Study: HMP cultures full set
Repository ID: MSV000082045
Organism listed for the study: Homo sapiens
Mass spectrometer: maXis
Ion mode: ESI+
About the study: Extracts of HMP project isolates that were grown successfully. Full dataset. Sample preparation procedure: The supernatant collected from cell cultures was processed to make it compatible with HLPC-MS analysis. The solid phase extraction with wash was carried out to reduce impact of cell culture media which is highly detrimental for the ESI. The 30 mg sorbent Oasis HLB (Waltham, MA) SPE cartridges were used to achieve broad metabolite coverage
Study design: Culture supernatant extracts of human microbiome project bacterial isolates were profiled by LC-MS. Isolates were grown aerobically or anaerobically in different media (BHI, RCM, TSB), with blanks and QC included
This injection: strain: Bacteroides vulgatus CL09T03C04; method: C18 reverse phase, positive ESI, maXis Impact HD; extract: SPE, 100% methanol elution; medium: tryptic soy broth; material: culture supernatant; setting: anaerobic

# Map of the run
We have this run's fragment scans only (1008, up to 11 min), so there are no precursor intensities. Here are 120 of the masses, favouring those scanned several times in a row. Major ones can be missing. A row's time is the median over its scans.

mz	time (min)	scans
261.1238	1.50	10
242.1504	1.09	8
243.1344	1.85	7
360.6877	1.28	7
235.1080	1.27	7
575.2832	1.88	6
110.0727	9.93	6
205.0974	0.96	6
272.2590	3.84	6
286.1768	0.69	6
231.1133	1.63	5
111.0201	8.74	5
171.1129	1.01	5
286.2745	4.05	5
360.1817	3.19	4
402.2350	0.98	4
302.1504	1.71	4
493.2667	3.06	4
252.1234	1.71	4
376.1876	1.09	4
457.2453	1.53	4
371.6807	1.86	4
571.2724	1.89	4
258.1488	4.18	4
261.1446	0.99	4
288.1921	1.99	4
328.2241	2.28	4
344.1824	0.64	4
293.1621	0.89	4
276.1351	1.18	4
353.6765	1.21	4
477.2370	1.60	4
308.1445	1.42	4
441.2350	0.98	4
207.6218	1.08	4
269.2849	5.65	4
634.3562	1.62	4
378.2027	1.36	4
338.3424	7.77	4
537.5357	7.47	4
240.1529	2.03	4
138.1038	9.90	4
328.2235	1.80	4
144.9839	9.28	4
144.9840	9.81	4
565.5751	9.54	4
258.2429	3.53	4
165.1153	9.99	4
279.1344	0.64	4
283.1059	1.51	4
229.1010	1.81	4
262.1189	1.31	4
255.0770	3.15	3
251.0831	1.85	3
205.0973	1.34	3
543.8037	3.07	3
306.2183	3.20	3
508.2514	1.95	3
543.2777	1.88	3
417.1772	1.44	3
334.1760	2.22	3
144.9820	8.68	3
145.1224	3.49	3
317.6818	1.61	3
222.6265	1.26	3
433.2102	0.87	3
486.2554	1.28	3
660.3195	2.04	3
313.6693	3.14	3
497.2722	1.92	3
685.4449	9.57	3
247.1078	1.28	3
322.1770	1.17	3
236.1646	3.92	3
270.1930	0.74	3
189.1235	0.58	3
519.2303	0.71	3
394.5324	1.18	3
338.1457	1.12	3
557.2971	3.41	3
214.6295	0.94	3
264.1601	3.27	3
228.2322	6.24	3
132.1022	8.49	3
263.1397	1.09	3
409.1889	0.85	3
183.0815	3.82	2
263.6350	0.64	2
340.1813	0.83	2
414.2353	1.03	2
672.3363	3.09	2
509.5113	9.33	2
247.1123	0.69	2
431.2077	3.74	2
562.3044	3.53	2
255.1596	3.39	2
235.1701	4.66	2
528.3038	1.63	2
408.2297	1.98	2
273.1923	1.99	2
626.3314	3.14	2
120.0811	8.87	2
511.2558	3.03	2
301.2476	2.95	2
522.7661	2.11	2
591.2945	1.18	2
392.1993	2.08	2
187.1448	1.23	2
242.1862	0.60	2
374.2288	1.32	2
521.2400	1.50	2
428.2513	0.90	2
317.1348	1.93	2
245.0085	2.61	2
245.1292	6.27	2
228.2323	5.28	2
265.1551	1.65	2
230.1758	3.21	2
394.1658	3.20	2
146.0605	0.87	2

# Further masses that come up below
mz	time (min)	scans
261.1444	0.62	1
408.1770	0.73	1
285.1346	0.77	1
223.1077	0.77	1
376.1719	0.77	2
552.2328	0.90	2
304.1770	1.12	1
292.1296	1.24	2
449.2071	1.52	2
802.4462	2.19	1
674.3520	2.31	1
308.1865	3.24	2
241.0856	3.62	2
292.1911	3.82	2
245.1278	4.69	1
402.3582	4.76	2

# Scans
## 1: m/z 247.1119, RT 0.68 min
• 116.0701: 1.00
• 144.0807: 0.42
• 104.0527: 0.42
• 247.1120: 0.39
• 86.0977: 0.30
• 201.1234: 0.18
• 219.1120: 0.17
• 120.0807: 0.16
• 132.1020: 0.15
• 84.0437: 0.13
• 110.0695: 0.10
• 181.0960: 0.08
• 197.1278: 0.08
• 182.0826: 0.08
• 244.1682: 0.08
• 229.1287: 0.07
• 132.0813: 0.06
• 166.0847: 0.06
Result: [M+H]+ of C10H18N2O3S; probably Methionylproline, CSCCC(N)C(=O)N1CCCC1C(=O)O or a near isomer. (p = 0.71).
Annotated peaks: 84.0437: C4H6NO+ | 104.0527: C4H10NS+ | 116.0701: C5H10NO2+ | 120.0807: C8H10N+ | 132.0813: C9H10N+ | 132.1020: C6H14NO2+ | 144.0807: C10H10N+ | 166.0847: C9H12NO2+ | 181.0960: C9H13N2O2+ | 182.0826: C6H16NO3S+ loss of C4H3N | 197.1278: C10H17N2O2+ loss of H2OS | 201.1234: C9H17N2O3+ loss of CH2S | 247.1120: C10H19N2O3S+ precursor

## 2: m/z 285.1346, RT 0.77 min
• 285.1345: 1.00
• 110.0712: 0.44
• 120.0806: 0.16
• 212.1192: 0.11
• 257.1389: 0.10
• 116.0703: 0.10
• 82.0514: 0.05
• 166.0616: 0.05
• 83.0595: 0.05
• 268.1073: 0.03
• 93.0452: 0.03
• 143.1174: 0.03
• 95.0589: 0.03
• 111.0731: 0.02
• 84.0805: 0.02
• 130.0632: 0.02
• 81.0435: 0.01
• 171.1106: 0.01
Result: Tentatively CYCLO(-HIS-PHE), O=C1NC(Cc2cnc[nH]2)C(=O)NC1Cc1ccccc1 or a related isomer (C15H16N4O2, [M+H]+). (p = 0.69).
Annotated peaks: 83.0595: C4H7N2+ | 84.0805: C5H10N+ | 93.0452: C5H5N2+ | 95.0589: C5H7N2+ | 110.0712: C5H8N3+ | 116.0703: C5H10NO2+ | 120.0806: C8H10N+ | 166.0616: C7H8N3O2+ | 257.1389: C14H17N4O+ loss of CO | 268.1073: C15H14N3O2+ loss of NH3 | 285.1345: C15H17N4O2+ precursor

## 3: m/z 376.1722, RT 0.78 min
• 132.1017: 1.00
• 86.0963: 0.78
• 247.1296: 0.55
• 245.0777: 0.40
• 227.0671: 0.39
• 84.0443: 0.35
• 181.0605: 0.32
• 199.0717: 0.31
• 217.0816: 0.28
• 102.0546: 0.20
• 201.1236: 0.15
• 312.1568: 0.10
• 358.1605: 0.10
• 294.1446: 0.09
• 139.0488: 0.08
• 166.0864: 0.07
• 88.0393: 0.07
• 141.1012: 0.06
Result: Tentatively Glu-Asp-Ile, CCC(C)C(NC(=O)C(CC(=O)O)NC(=O)C(N)CCC(=O)O)C(=O)O or a related isomer (C15H25N3O8, [M+H]+). (p = 0.52).
Annotated peaks: 84.0443: C4H6NO+ | 86.0963: C5H12N+ | 88.0393: C3H6NO2+ | 102.0546: C4H8NO2+ | 132.1017: C6H14NO2+ | 139.0488: C6H7N2O2+ | 141.1012: C7H13N2O+ | 166.0864: C9H12NO2+ | 181.0605: C8H9N2O3+ | 199.0717: C8H11N2O4+ | 201.1236: C9H17N2O3+ | 217.0816: C8H13N2O5+ | 227.0671: C9H11N2O5+ | 245.0777: C9H13N2O6+ | 247.1296: C10H19N2O5+ | 294.1446: C14H20N3O4+ | 312.1568: C14H22N3O5+ loss of CH2O2 + H2O | 358.1605: C15H24N3O7+ loss of H2O
Candidates for C15H25N3O8 [M+H]+, with the chance of each: Glu-Asp-Ile, CCC(C)C(NC(=O)C(CC(=O)O)NC(=O)C(N)CCC(=O)O)C(=O)O, p=0.28 | Glu-Asp-Leu, CC(C)CC(NC(=O)C(CC(=O)O)NC(=O)C(N)CCC(=O)O)C(=O)O, p=0.05 | something else, p=0.67

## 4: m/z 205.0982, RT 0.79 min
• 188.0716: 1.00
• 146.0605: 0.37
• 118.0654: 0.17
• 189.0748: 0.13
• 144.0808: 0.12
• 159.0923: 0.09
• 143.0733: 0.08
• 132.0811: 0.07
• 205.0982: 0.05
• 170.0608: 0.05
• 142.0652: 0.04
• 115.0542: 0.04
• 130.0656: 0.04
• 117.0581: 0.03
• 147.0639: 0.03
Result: Putatively Tryptophan (C11H12N2O2, [M+H]+): c12ccccc1[nH]cc2CC(N)C(=O)O Could also be O=C(O)CNCc1c[nH]c2ccccc12.
Annotated peaks: 115.0542: C9H7+ loss of C2H6N2O2 | 118.0654: C8H8N+ loss of C3H5NO2 | 130.0656: C9H8N+ loss of C2H5NO2 | 132.0811: C9H10N+ loss of C2H3NO2 | 142.0652: C10H8N+ loss of CH5NO2 | 144.0808: C10H10N+ loss of CH3NO2 | 146.0605: C9H8NO+ loss of C2H5NO | 159.0923: C10H11N2+ loss of CH2O2 | 170.0608: C11H8NO+ loss of H2O + NH3 | 205.0982: C11H13N2O2+ precursor

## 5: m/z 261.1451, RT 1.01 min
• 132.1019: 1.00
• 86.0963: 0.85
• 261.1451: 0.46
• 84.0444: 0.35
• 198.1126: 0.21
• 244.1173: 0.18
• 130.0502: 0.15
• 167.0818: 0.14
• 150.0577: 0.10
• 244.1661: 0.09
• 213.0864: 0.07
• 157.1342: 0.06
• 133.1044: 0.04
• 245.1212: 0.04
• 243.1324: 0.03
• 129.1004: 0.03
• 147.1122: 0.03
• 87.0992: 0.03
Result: [M+H]+ of C11H20N2O5. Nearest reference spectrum gamma-Glutamylleucine, CC(C)CC(N=C(O)CCC(N)C(=O)O)C(=O)O; the fit is partial, so an isomer is as likely.
Annotated peaks: 84.0444: C4H6NO+ | 86.0963: C5H12N+ | 130.0502: C5H8NO3+ | 132.1019: C6H14NO2+ | 198.1126: C10H16NO3+ loss of CH5NO2 | 243.1324: C11H19N2O4+ loss of H2O | 244.1173: C11H18NO5+ loss of NH3 | 261.1451: C11H21N2O5+ precursor

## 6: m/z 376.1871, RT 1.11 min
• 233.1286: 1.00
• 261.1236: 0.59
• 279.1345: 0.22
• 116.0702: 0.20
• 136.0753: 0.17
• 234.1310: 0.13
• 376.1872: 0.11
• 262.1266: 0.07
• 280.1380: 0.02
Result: [M+H]+ of C19H25N3O5; probably Pro-Tyr-Pro, O=C(NC(Cc1ccc(O)cc1)C(=O)N1CCCC1C(=O)O)C1CCCN1 or a near isomer. (p = 0.74).
Annotated peaks: 116.0702: C5H10NO2+ | 136.0753: C8H10NO+ | 233.1286: C13H17N2O2+ | 261.1236: C14H17N2O3+ | 279.1345: C14H19N2O4+ loss of C5H7NO | 376.1872: C19H26N3O5+ precursor

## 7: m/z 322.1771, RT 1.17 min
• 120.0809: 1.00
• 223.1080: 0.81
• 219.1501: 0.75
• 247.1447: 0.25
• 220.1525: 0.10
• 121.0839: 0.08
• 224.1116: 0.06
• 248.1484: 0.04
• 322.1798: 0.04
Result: [M+H]+ of C16H23N3O4; probably Val-Phe-Gly, CC(C)C(N)C(=O)NC(Cc1ccccc1)C(=O)NCC(=O)O or a near isomer. (p = 0.79). Likely class: Polypeptides.
Annotated peaks: 120.0809: C8H10N+ | 219.1501: C13H19N2O+ | 223.1080: C11H15N2O3+ loss of C5H9NO | 247.1447: C14H19N2O2+ loss of C2H5NO2

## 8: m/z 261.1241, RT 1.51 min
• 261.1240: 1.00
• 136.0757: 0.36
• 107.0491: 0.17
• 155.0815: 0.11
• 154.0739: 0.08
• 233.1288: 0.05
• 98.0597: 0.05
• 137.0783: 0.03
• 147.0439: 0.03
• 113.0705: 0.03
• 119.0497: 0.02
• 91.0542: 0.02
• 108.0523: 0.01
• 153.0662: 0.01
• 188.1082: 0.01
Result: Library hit: cyclo(tyrosyl-prolyl); C14H16N2O3; [M+H]+; O=C1C(Cc2ccc(O)cc2)N=C(O)C2CCCN12. Isomers are not excluded.
Annotated peaks: 91.0542: C7H7+ benzyl/tropylium | 98.0597: C5H8NO+ | 107.0491: C7H7O+ hydroxybenzyl | 113.0705: C5H9N2O+ | 119.0497: C8H7O+ | 136.0757: C8H10NO+ tyrosine immonium | 147.0439: C9H7O2+ | 153.0662: C7H9N2O2+ (*C1N=C(O)C2CCCN2C1=O) | 154.0739: C7H10N2O2+• | 155.0815: C7H11N2O2+ (*C1N=C(O)C2CCCN2C1=O) | 233.1288: C13H17N2O2+ loss of CO | 261.1240: C14H17N2O3+ precursor

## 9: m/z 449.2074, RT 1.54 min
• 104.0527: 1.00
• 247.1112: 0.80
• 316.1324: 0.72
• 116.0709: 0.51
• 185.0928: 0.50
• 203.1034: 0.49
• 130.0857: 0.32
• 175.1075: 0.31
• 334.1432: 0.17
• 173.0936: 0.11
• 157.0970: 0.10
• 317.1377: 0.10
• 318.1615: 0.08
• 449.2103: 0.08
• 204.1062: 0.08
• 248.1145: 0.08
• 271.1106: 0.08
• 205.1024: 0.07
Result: [M+H]+ of C18H32N4O7S; probably CSCCC(NC(=O)C(NC(=O)C(N)C(C)O)C(C)O)C(=O)N1CCCC1C(=O)O or a near isomer. (p = 0.78).
Annotated peaks: 104.0527: C4H10NS+ | 116.0709: C5H10NO2+ | 130.0857: C6H12NO2+ | 157.0970: C7H13N2O2+ | 173.0936: C10H11N3+• | 175.1075: C7H15N2O3+ | 185.0928: C8H13N2O3+ | 203.1034: C8H15N2O4+ | 205.1024: C13H17S+ | 247.1112: C10H19N2O3S+ | 271.1106: C12H19N2O3S+ | 316.1324: C13H22N3O4S+ | 318.1615: C17H24N3OS+ | 334.1432: C13H24N3O5S+ | 449.2103: C18H33N4O7S+ precursor

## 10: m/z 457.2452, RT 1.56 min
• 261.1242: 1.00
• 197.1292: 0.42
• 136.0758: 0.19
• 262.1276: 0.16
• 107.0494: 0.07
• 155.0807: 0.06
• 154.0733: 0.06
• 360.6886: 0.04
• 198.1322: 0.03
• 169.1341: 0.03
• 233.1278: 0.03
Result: Tentatively Mabetailiamide, CC(C)C1NC(=O)C2CCCN2C(=O)C(Cc2ccc(O)cc2)NC(=O)C2CCCN2C1=O or a related isomer (C24H32N4O5, [M+H]+). (p = 0.60).
Annotated peaks: 107.0494: C7H7O+ | 136.0758: C8H10NO+ | 155.0807: C7H11N2O2+ | 197.1292: C10H17N2O2+ | 261.1242: C14H17N2O3+

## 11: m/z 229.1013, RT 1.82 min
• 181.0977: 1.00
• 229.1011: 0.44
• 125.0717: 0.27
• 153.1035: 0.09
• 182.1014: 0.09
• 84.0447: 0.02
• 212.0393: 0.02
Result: Tentatively cyclo(methionylpropyl), CSCCC1NC(=O)C2CCCN2C1=O or a related isomer (C10H16N2O2S, [M+H]+). (p = 0.60).
Annotated peaks: 125.0717: C6H9N2O+ | 181.0977: C9H13N2O2+ loss of CH4S | 229.1011: C10H17N2O2S+ precursor

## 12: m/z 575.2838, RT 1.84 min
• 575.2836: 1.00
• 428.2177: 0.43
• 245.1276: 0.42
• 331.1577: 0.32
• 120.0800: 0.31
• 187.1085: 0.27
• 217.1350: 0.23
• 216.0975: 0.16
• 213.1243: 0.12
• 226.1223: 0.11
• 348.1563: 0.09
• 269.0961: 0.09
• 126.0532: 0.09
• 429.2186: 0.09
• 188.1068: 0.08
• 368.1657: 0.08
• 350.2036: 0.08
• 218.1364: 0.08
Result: [M+H]+ of C27H38N6O8; probably NC(=O)CCC(NC(=O)C1CCCN1C(=O)C1CCCN1C(=O)C(N)Cc1ccccc1)C(=O)NC(CO)C(=O)O or a near isomer. (p = 0.73).
Annotated peaks: 120.0800: C8H10N+ | 126.0532: C4H6N4O+• | 187.1085: C8H15N2O3+ | 188.1068: C12H14NO+ | 213.1243: C10H17N2O3+ | 216.0975: C8H14N3O4+ | 226.1223: C15H16NO+ | 245.1276: C14H17N2O2+ | 428.2177: C23H30N3O5+ | 575.2836: C27H39N6O8+ precursor

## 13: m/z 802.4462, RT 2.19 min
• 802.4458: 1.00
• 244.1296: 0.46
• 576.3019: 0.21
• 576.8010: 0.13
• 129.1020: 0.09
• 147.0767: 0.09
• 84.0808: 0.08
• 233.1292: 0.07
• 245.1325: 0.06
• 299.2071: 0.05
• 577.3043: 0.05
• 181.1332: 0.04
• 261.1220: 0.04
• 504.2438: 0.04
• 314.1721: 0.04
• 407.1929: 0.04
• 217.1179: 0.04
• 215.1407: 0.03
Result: Tentatively CC(NC(=O)C(N)CCCCN)C(=O)NC(C(=O)N1CCCC1C(=O)NC(Cc1ccc(O)cc1)C(=O)N1CCCC1C(=O)NC(CCC(N)=O)C(=O)O)C(C)C or a related isomer (C38H59N9O10, [M+H]+). (p = 0.54).
Annotated peaks: 84.0808: C5H10N+ | 129.1020: C6H13N2O+ | 147.0767: C5H11N2O3+ | 181.1332: C10H17N2O+ | 233.1292: C13H17N2O2+ | 261.1220: C14H17N2O3+ | 299.2071: C14H27N4O3+ | 802.4458: C38H60N9O10+ precursor

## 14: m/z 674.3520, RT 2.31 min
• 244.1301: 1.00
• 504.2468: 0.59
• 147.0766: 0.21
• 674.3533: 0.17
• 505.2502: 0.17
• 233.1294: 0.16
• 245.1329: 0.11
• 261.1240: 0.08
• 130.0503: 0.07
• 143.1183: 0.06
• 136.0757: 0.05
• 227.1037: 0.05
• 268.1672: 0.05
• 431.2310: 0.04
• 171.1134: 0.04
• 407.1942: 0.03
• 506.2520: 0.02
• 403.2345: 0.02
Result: Tentatively CC(N)C(=O)NC(C(=O)N1CCCC1C(=O)NC(Cc1ccc(O)cc1)C(=O)N1CCCC1C(=O)NC(CCC(N)=O)C(=O)O)C(C)C or a related isomer (C32H47N7O9, [M+H]+). (p = 0.51).
Annotated peaks: 130.0503: C5H8NO3+ | 136.0757: C8H10NO+ | 143.1183: C7H15N2O+ | 147.0766: C5H11N2O3+ | 233.1294: C13H17N2O2+ | 261.1240: C14H17N2O3+ | 674.3533: C32H48N7O9+ precursor

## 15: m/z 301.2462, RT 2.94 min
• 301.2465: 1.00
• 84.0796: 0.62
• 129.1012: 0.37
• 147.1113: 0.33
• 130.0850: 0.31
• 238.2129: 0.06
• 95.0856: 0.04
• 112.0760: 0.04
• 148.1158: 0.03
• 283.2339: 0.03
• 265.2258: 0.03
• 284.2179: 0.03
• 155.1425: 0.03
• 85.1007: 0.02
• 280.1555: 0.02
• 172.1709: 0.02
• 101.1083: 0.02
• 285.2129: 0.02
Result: [M+H]+ of C16H32N2O3; best candidate, uncertain: Lys-C10:0, CCCCCCCCCC(=O)NC(CCCCN)C(=O)O. (p = 0.64).
Annotated peaks: 84.0796: C5H10N+ | 95.0856: C7H11+ | 112.0760: C6H10NO+ | 129.1012: C6H13N2O+ | 130.0850: C6H12NO2+ | 147.1113: C6H15N2O2+ | 155.1425: C10H19O+ | 265.2258: C16H29N2O+ loss of 2 H2O | 301.2465: C16H33N2O3+ precursor
Candidates for C16H32N2O3 [M+H]+, with the chance of each: Lys-C10:0, CCCCCCCCCC(=O)NC(CCCCN)C(=O)O, p=0.64 | something else, p=0.36

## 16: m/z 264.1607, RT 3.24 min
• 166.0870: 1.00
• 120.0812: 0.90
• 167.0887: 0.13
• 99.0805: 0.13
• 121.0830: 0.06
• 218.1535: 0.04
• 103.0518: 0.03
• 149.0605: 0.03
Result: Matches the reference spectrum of Phe-C6:0. Formula C15H21NO3, ion [M+H]+, structure CCCCCC(=O)NC(Cc1ccccc1)C(=O)O.
Annotated peaks: 99.0805: C6H11O+ (*C(=O)CCCCC) | 120.0812: C8H10N+ phenylalanine immonium | 166.0870: C9H12NO2+ (*NC(Cc1ccccc1)C(=O)O) | 218.1535: C14H20NO+ loss of CH2O2

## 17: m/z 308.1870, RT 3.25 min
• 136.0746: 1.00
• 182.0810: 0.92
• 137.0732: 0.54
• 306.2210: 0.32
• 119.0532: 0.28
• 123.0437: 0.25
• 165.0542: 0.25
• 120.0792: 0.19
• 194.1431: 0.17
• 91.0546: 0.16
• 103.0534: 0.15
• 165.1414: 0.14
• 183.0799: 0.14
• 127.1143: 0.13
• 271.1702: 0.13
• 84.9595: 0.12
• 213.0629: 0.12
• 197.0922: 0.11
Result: [M+H]+ of C17H25NO4; probably Tyr-C8:0, CCCCCCCC(=O)NC(Cc1ccc(O)cc1)C(=O)O or a near isomer. (p = 0.71). Likely class: Carboxylic acids and derivatives.
Annotated peaks: 91.0546: C7H7+ | 103.0534: C8H7+ | 120.0792: C8H10N+ | 123.0437: C7H7O2+ | 136.0746: C8H10NO+ | 165.0542: C9H9O3+ | 182.0810: C9H12NO3+
Candidates for C17H25NO4 [M+H]+, with the chance of each: Tyr-C8:0, CCCCCCCC(=O)NC(Cc1ccc(O)cc1)C(=O)O, p=0.21 | something else, p=0.79

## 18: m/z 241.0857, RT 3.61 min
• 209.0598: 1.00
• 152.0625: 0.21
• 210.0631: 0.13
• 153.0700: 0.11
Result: [M+H]+ of C15H12O3, probably Methyl 2-benzoylbenzoate, COC(=O)c1ccccc1C(=O)c1ccccc1. (p = 0.78). Likely class: Benzene and substituted derivatives.
Annotated peaks: 152.0625: C12H8+• | 153.0700: C12H9+ loss of C3H4O3 | 209.0598: C14H9O2+ loss of CH4O
Candidates for C15H12O3 [M+H]+, with the chance of each: Methyl 2-benzoylbenzoate, COC(=O)c1ccccc1C(=O)c1ccccc1, p=0.78 | something else, p=0.22

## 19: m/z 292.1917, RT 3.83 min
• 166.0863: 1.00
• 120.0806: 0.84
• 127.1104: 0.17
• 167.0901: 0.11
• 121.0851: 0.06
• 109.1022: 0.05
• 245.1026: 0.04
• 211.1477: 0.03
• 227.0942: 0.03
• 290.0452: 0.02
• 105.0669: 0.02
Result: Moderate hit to Phe-C8:0, CCCCCCCC(=O)NC(Cc1ccccc1)C(=O)O; C17H25NO3 as [M+H]+. The formula is firmer than the structure.
Annotated peaks: 120.0806: C8H10N+ | 127.1104: C8H15O+ | 166.0863: C9H12NO2+

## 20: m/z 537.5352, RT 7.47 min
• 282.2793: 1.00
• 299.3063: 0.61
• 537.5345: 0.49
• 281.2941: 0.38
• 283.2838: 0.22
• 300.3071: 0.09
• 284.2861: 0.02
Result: Tentatively N-[2-(hexadecanoylamino)ethyl]hexadecanamide, CCCCCCCCCCCCCCCC(=O)NCCNC(=O)CCCCCCCCCCCCCCC or a related isomer (C34H68N2O2, [M+H]+). (p = 0.67).
Annotated peaks: 281.2941: C18H37N2+ | 282.2793: C18H36NO+ | 299.3063: C18H39N2O+ | 537.5345: C34H69N2O2+ precursor

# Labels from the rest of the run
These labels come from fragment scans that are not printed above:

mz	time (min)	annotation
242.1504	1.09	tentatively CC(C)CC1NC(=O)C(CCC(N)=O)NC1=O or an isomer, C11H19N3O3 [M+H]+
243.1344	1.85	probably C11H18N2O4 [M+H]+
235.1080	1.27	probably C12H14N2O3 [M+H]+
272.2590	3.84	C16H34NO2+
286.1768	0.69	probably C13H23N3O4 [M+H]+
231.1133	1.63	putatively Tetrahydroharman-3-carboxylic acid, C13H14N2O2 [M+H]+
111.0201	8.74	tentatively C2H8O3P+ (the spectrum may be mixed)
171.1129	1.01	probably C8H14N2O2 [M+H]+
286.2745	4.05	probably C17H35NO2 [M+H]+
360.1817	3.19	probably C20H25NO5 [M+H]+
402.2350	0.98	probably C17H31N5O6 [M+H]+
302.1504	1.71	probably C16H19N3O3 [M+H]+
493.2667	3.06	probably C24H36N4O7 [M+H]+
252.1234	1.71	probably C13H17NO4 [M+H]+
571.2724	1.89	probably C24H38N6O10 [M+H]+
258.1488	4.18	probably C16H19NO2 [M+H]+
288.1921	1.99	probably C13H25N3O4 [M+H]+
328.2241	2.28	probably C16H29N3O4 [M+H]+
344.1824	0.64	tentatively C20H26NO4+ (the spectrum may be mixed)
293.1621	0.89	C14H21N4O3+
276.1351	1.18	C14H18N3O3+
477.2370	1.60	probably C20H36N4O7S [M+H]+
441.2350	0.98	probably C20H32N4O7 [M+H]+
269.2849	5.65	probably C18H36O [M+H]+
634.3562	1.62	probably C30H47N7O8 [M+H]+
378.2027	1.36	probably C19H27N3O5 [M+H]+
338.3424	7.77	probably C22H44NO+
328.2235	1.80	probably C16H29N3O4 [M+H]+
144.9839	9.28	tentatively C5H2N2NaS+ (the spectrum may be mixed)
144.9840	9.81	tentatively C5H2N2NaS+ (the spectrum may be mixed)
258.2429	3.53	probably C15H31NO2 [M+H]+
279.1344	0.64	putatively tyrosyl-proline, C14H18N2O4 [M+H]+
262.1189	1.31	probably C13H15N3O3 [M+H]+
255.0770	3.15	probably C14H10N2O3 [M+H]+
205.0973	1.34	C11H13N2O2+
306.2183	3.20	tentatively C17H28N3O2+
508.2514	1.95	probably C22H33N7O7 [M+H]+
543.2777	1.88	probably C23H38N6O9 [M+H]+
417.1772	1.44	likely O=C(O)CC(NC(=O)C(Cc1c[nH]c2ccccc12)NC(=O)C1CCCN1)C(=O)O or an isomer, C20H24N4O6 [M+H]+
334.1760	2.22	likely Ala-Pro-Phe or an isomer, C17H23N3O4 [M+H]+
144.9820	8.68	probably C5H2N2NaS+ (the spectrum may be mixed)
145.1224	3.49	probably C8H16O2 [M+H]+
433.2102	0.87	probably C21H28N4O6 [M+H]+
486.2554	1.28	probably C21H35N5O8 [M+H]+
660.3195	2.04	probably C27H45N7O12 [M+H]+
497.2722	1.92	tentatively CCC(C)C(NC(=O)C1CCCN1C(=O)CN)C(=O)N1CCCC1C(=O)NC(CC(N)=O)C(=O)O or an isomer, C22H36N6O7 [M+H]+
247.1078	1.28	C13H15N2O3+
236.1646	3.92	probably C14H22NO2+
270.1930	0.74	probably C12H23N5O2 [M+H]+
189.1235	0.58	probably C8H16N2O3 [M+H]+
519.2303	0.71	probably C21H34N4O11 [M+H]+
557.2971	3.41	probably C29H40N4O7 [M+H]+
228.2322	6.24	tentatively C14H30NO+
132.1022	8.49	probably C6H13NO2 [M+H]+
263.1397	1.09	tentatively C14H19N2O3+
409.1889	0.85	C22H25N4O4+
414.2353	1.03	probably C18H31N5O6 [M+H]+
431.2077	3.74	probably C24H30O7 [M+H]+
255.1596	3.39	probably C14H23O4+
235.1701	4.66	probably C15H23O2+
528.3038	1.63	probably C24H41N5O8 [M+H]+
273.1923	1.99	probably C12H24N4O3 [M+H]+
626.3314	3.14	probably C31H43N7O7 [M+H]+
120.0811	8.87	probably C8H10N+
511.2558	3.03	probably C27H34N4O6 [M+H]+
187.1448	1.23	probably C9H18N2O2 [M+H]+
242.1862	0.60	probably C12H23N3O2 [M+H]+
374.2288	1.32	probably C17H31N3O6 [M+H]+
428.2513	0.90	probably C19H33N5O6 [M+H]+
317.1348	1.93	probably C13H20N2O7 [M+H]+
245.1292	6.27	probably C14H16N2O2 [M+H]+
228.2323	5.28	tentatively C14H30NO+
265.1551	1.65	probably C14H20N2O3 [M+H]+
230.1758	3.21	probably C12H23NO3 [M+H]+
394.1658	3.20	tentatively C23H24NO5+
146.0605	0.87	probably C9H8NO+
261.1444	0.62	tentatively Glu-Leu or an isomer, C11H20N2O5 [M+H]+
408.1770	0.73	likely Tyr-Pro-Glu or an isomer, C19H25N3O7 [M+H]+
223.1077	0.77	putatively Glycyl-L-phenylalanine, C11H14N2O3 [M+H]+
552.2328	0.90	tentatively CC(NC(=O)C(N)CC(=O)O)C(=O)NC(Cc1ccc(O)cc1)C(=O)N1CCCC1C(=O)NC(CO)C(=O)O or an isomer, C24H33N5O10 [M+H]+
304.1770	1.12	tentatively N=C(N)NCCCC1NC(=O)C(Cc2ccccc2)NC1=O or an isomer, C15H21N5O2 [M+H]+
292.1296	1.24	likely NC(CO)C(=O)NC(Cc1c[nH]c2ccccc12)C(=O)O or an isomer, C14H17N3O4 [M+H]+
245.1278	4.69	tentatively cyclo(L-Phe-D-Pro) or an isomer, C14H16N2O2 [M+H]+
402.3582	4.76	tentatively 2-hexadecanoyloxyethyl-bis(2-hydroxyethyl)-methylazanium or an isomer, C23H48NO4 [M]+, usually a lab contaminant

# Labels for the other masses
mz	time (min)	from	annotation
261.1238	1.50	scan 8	putatively cyclo(tyrosyl-prolyl), C14H16N2O3 [M+H]+
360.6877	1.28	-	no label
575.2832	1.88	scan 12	likely NC(=O)CCC(NC(=O)C1CCCN1C(=O)C1CCCN1C(=O)C(N)Cc1ccccc1)C(=O)NC(CO)C(=O)O or an isomer, C27H38N6O8 [M+H]+
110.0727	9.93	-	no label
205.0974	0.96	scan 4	putatively Tryptophan or an isomer, C11H12N2O2 [M+H]+
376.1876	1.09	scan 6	likely Pro-Tyr-Pro or an isomer, C19H25N3O5 [M+H]+
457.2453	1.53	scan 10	tentatively Mabetailiamide or an isomer, C24H32N4O5 [M+H]+
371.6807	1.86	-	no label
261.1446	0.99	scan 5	tentatively gamma-Glutamylleucine or an isomer, C11H20N2O5 [M+H]+
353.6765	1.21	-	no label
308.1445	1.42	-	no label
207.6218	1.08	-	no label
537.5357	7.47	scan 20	tentatively N-[2-(hexadecanoylamino)ethyl]hexadecanamide or an isomer, C34H68N2O2 [M+H]+, usually a lab contaminant
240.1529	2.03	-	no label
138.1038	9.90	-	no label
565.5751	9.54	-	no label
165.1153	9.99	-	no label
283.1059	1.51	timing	probably [M+Na]+ of the molecule that gives 261.1238 (putatively cyclo(tyrosyl-prolyl))
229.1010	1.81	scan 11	tentatively cyclo(methionylpropyl) or an isomer, C10H16N2O2S [M+H]+
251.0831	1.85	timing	probably [M+Na]+ of the molecule that gives 229.1010 (tentatively cyclo(methionylpropyl) or an isomer)
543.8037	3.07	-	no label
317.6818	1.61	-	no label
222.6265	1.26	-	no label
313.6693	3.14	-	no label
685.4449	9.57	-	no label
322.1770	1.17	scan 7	likely Val-Phe-Gly or an isomer, C16H23N3O4 [M+H]+
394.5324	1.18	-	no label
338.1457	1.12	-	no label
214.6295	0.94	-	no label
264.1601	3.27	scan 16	putatively Phe-C6:0, C15H21NO3 [M+H]+
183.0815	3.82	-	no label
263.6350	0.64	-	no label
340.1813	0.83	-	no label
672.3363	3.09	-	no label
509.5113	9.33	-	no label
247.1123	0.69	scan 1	likely Methionylproline or an isomer, C10H18N2O3S [M+H]+
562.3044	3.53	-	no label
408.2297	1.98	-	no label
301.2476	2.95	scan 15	tentatively Lys-C10:0, C16H32N2O3 [M+H]+
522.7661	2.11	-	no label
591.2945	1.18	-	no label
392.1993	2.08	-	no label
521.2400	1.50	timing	probably [2M+H]+ of the molecule that gives 261.1238 (putatively cyclo(tyrosyl-prolyl))
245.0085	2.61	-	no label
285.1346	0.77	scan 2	tentatively CYCLO(-HIS-PHE) or an isomer, C15H16N4O2 [M+H]+
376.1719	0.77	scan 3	tentatively Glu-Asp-Ile or an isomer, C15H25N3O8 [M+H]+
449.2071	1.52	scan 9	likely CSCCC(NC(=O)C(NC(=O)C(N)C(C)O)C(C)O)C(=O)N1CCCC1C(=O)O or an isomer, C18H32N4O7S [M+H]+
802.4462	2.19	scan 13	tentatively CC(NC(=O)C(N)CCCCN)C(=O)NC(C(=O)N1CCCC1C(=O)NC(Cc1ccc(O)cc1)C(=O)N1CCCC1C(=O)NC(CCC(N)=O)C(=O)O)C(C)C or an isomer, C38H59N9O10 [M+H]+
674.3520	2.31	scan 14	tentatively CC(N)C(=O)NC(C(=O)N1CCCC1C(=O)NC(Cc1ccc(O)cc1)C(=O)N1CCCC1C(=O)NC(CCC(N)=O)C(=O)O)C(C)C or an isomer, C32H47N7O9 [M+H]+
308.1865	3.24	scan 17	likely Tyr-C8:0 or an isomer, C17H25NO4 [M+H]+
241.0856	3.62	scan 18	likely Methyl 2-benzoylbenzoate, C15H12O3 [M+H]+, usually a lab contaminant
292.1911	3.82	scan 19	tentatively Phe-C8:0 or an isomer, C17H25NO3 [M+H]+

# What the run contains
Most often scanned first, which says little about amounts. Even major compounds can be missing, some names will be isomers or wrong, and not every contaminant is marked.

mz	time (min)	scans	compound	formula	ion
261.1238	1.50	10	putatively cyclo(tyrosyl-prolyl)	C14H16N2O3	[M+H]+
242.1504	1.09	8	tentatively CC(C)CC1NC(=O)C(CCC(N)=O)NC1=O or an isomer	C11H19N3O3	[M+H]+
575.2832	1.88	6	likely NC(=O)CCC(NC(=O)C1CCCN1C(=O)C1CCCN1C(=O)C(N)Cc1ccccc1)C(=O)NC(CO)C(=O)O or an isomer	C27H38N6O8	[M+H]+
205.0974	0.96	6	putatively Tryptophan or an isomer	C11H12N2O2	[M+H]+
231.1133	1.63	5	putatively Tetrahydroharman-3-carboxylic acid	C13H14N2O2	[M+H]+
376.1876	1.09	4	likely Pro-Tyr-Pro or an isomer	C19H25N3O5	[M+H]+
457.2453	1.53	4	tentatively Mabetailiamide or an isomer	C24H32N4O5	[M+H]+
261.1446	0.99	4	tentatively gamma-Glutamylleucine or an isomer	C11H20N2O5	[M+H]+
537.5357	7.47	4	tentatively N-[2-(hexadecanoylamino)ethyl]hexadecanamide or an isomer, usually a lab contaminant	C34H68N2O2	[M+H]+
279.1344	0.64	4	putatively tyrosyl-proline	C14H18N2O4	[M+H]+
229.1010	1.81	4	tentatively cyclo(methionylpropyl) or an isomer	C10H16N2O2S	[M+H]+
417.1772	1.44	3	likely O=C(O)CC(NC(=O)C(Cc1c[nH]c2ccccc12)NC(=O)C1CCCN1)C(=O)O or an isomer	C20H24N4O6	[M+H]+
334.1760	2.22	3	likely Ala-Pro-Phe or an isomer	C17H23N3O4	[M+H]+
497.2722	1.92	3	tentatively CCC(C)C(NC(=O)C1CCCN1C(=O)CN)C(=O)N1CCCC1C(=O)NC(CC(N)=O)C(=O)O or an isomer	C22H36N6O7	[M+H]+
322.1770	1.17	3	likely Val-Phe-Gly or an isomer	C16H23N3O4	[M+H]+
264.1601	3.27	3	putatively Phe-C6:0	C15H21NO3	[M+H]+
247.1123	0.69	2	likely Methionylproline or an isomer	C10H18N2O3S	[M+H]+
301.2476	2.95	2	tentatively Lys-C10:0	C16H32N2O3	[M+H]+
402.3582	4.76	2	tentatively 2-hexadecanoyloxyethyl-bis(2-hydroxyethyl)-methylazanium or an isomer, usually a lab contaminant	C23H48NO4	[M]+
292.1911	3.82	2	tentatively Phe-C8:0 or an isomer	C17H25NO3	[M+H]+
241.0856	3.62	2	likely Methyl 2-benzoylbenzoate, usually a lab contaminant	C15H12O3	[M+H]+
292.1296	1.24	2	likely NC(CO)C(=O)NC(Cc1c[nH]c2ccccc12)C(=O)O or an isomer	C14H17N3O4	[M+H]+
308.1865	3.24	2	likely Tyr-C8:0 or an isomer	C17H25NO4	[M+H]+
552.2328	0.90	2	tentatively CC(NC(=O)C(N)CC(=O)O)C(=O)NC(Cc1ccc(O)cc1)C(=O)N1CCCC1C(=O)NC(CO)C(=O)O or an isomer	C24H33N5O10	[M+H]+
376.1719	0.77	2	tentatively Glu-Asp-Ile or an isomer	C15H25N3O8	[M+H]+
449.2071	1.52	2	likely CSCCC(NC(=O)C(NC(=O)C(N)C(C)O)C(C)O)C(=O)N1CCCC1C(=O)O or an isomer	C18H32N4O7S	[M+H]+
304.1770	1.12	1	tentatively N=C(N)NCCCC1NC(=O)C(Cc2ccccc2)NC1=O or an isomer	C15H21N5O2	[M+H]+
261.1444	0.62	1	tentatively Glu-Leu or an isomer	C11H20N2O5	[M+H]+
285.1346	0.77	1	tentatively CYCLO(-HIS-PHE) or an isomer	C15H16N4O2	[M+H]+
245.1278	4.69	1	tentatively cyclo(L-Phe-D-Pro) or an isomer	C14H16N2O2	[M+H]+
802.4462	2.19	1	tentatively CC(NC(=O)C(N)CCCCN)C(=O)NC(C(=O)N1CCCC1C(=O)NC(Cc1ccc(O)cc1)C(=O)N1CCCC1C(=O)NC(CCC(N)=O)C(=O)O)C(C)C or an isomer	C38H59N9O10	[M+H]+
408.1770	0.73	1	likely Tyr-Pro-Glu or an isomer	C19H25N3O7	[M+H]+
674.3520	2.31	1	tentatively CC(N)C(=O)NC(C(=O)N1CCCC1C(=O)NC(Cc1ccc(O)cc1)C(=O)N1CCCC1C(=O)NC(CCC(N)=O)C(=O)O)C(C)C or an isomer	C32H47N7O9	[M+H]+
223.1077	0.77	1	putatively Glycyl-L-phenylalanine	C11H14N2O3	[M+H]+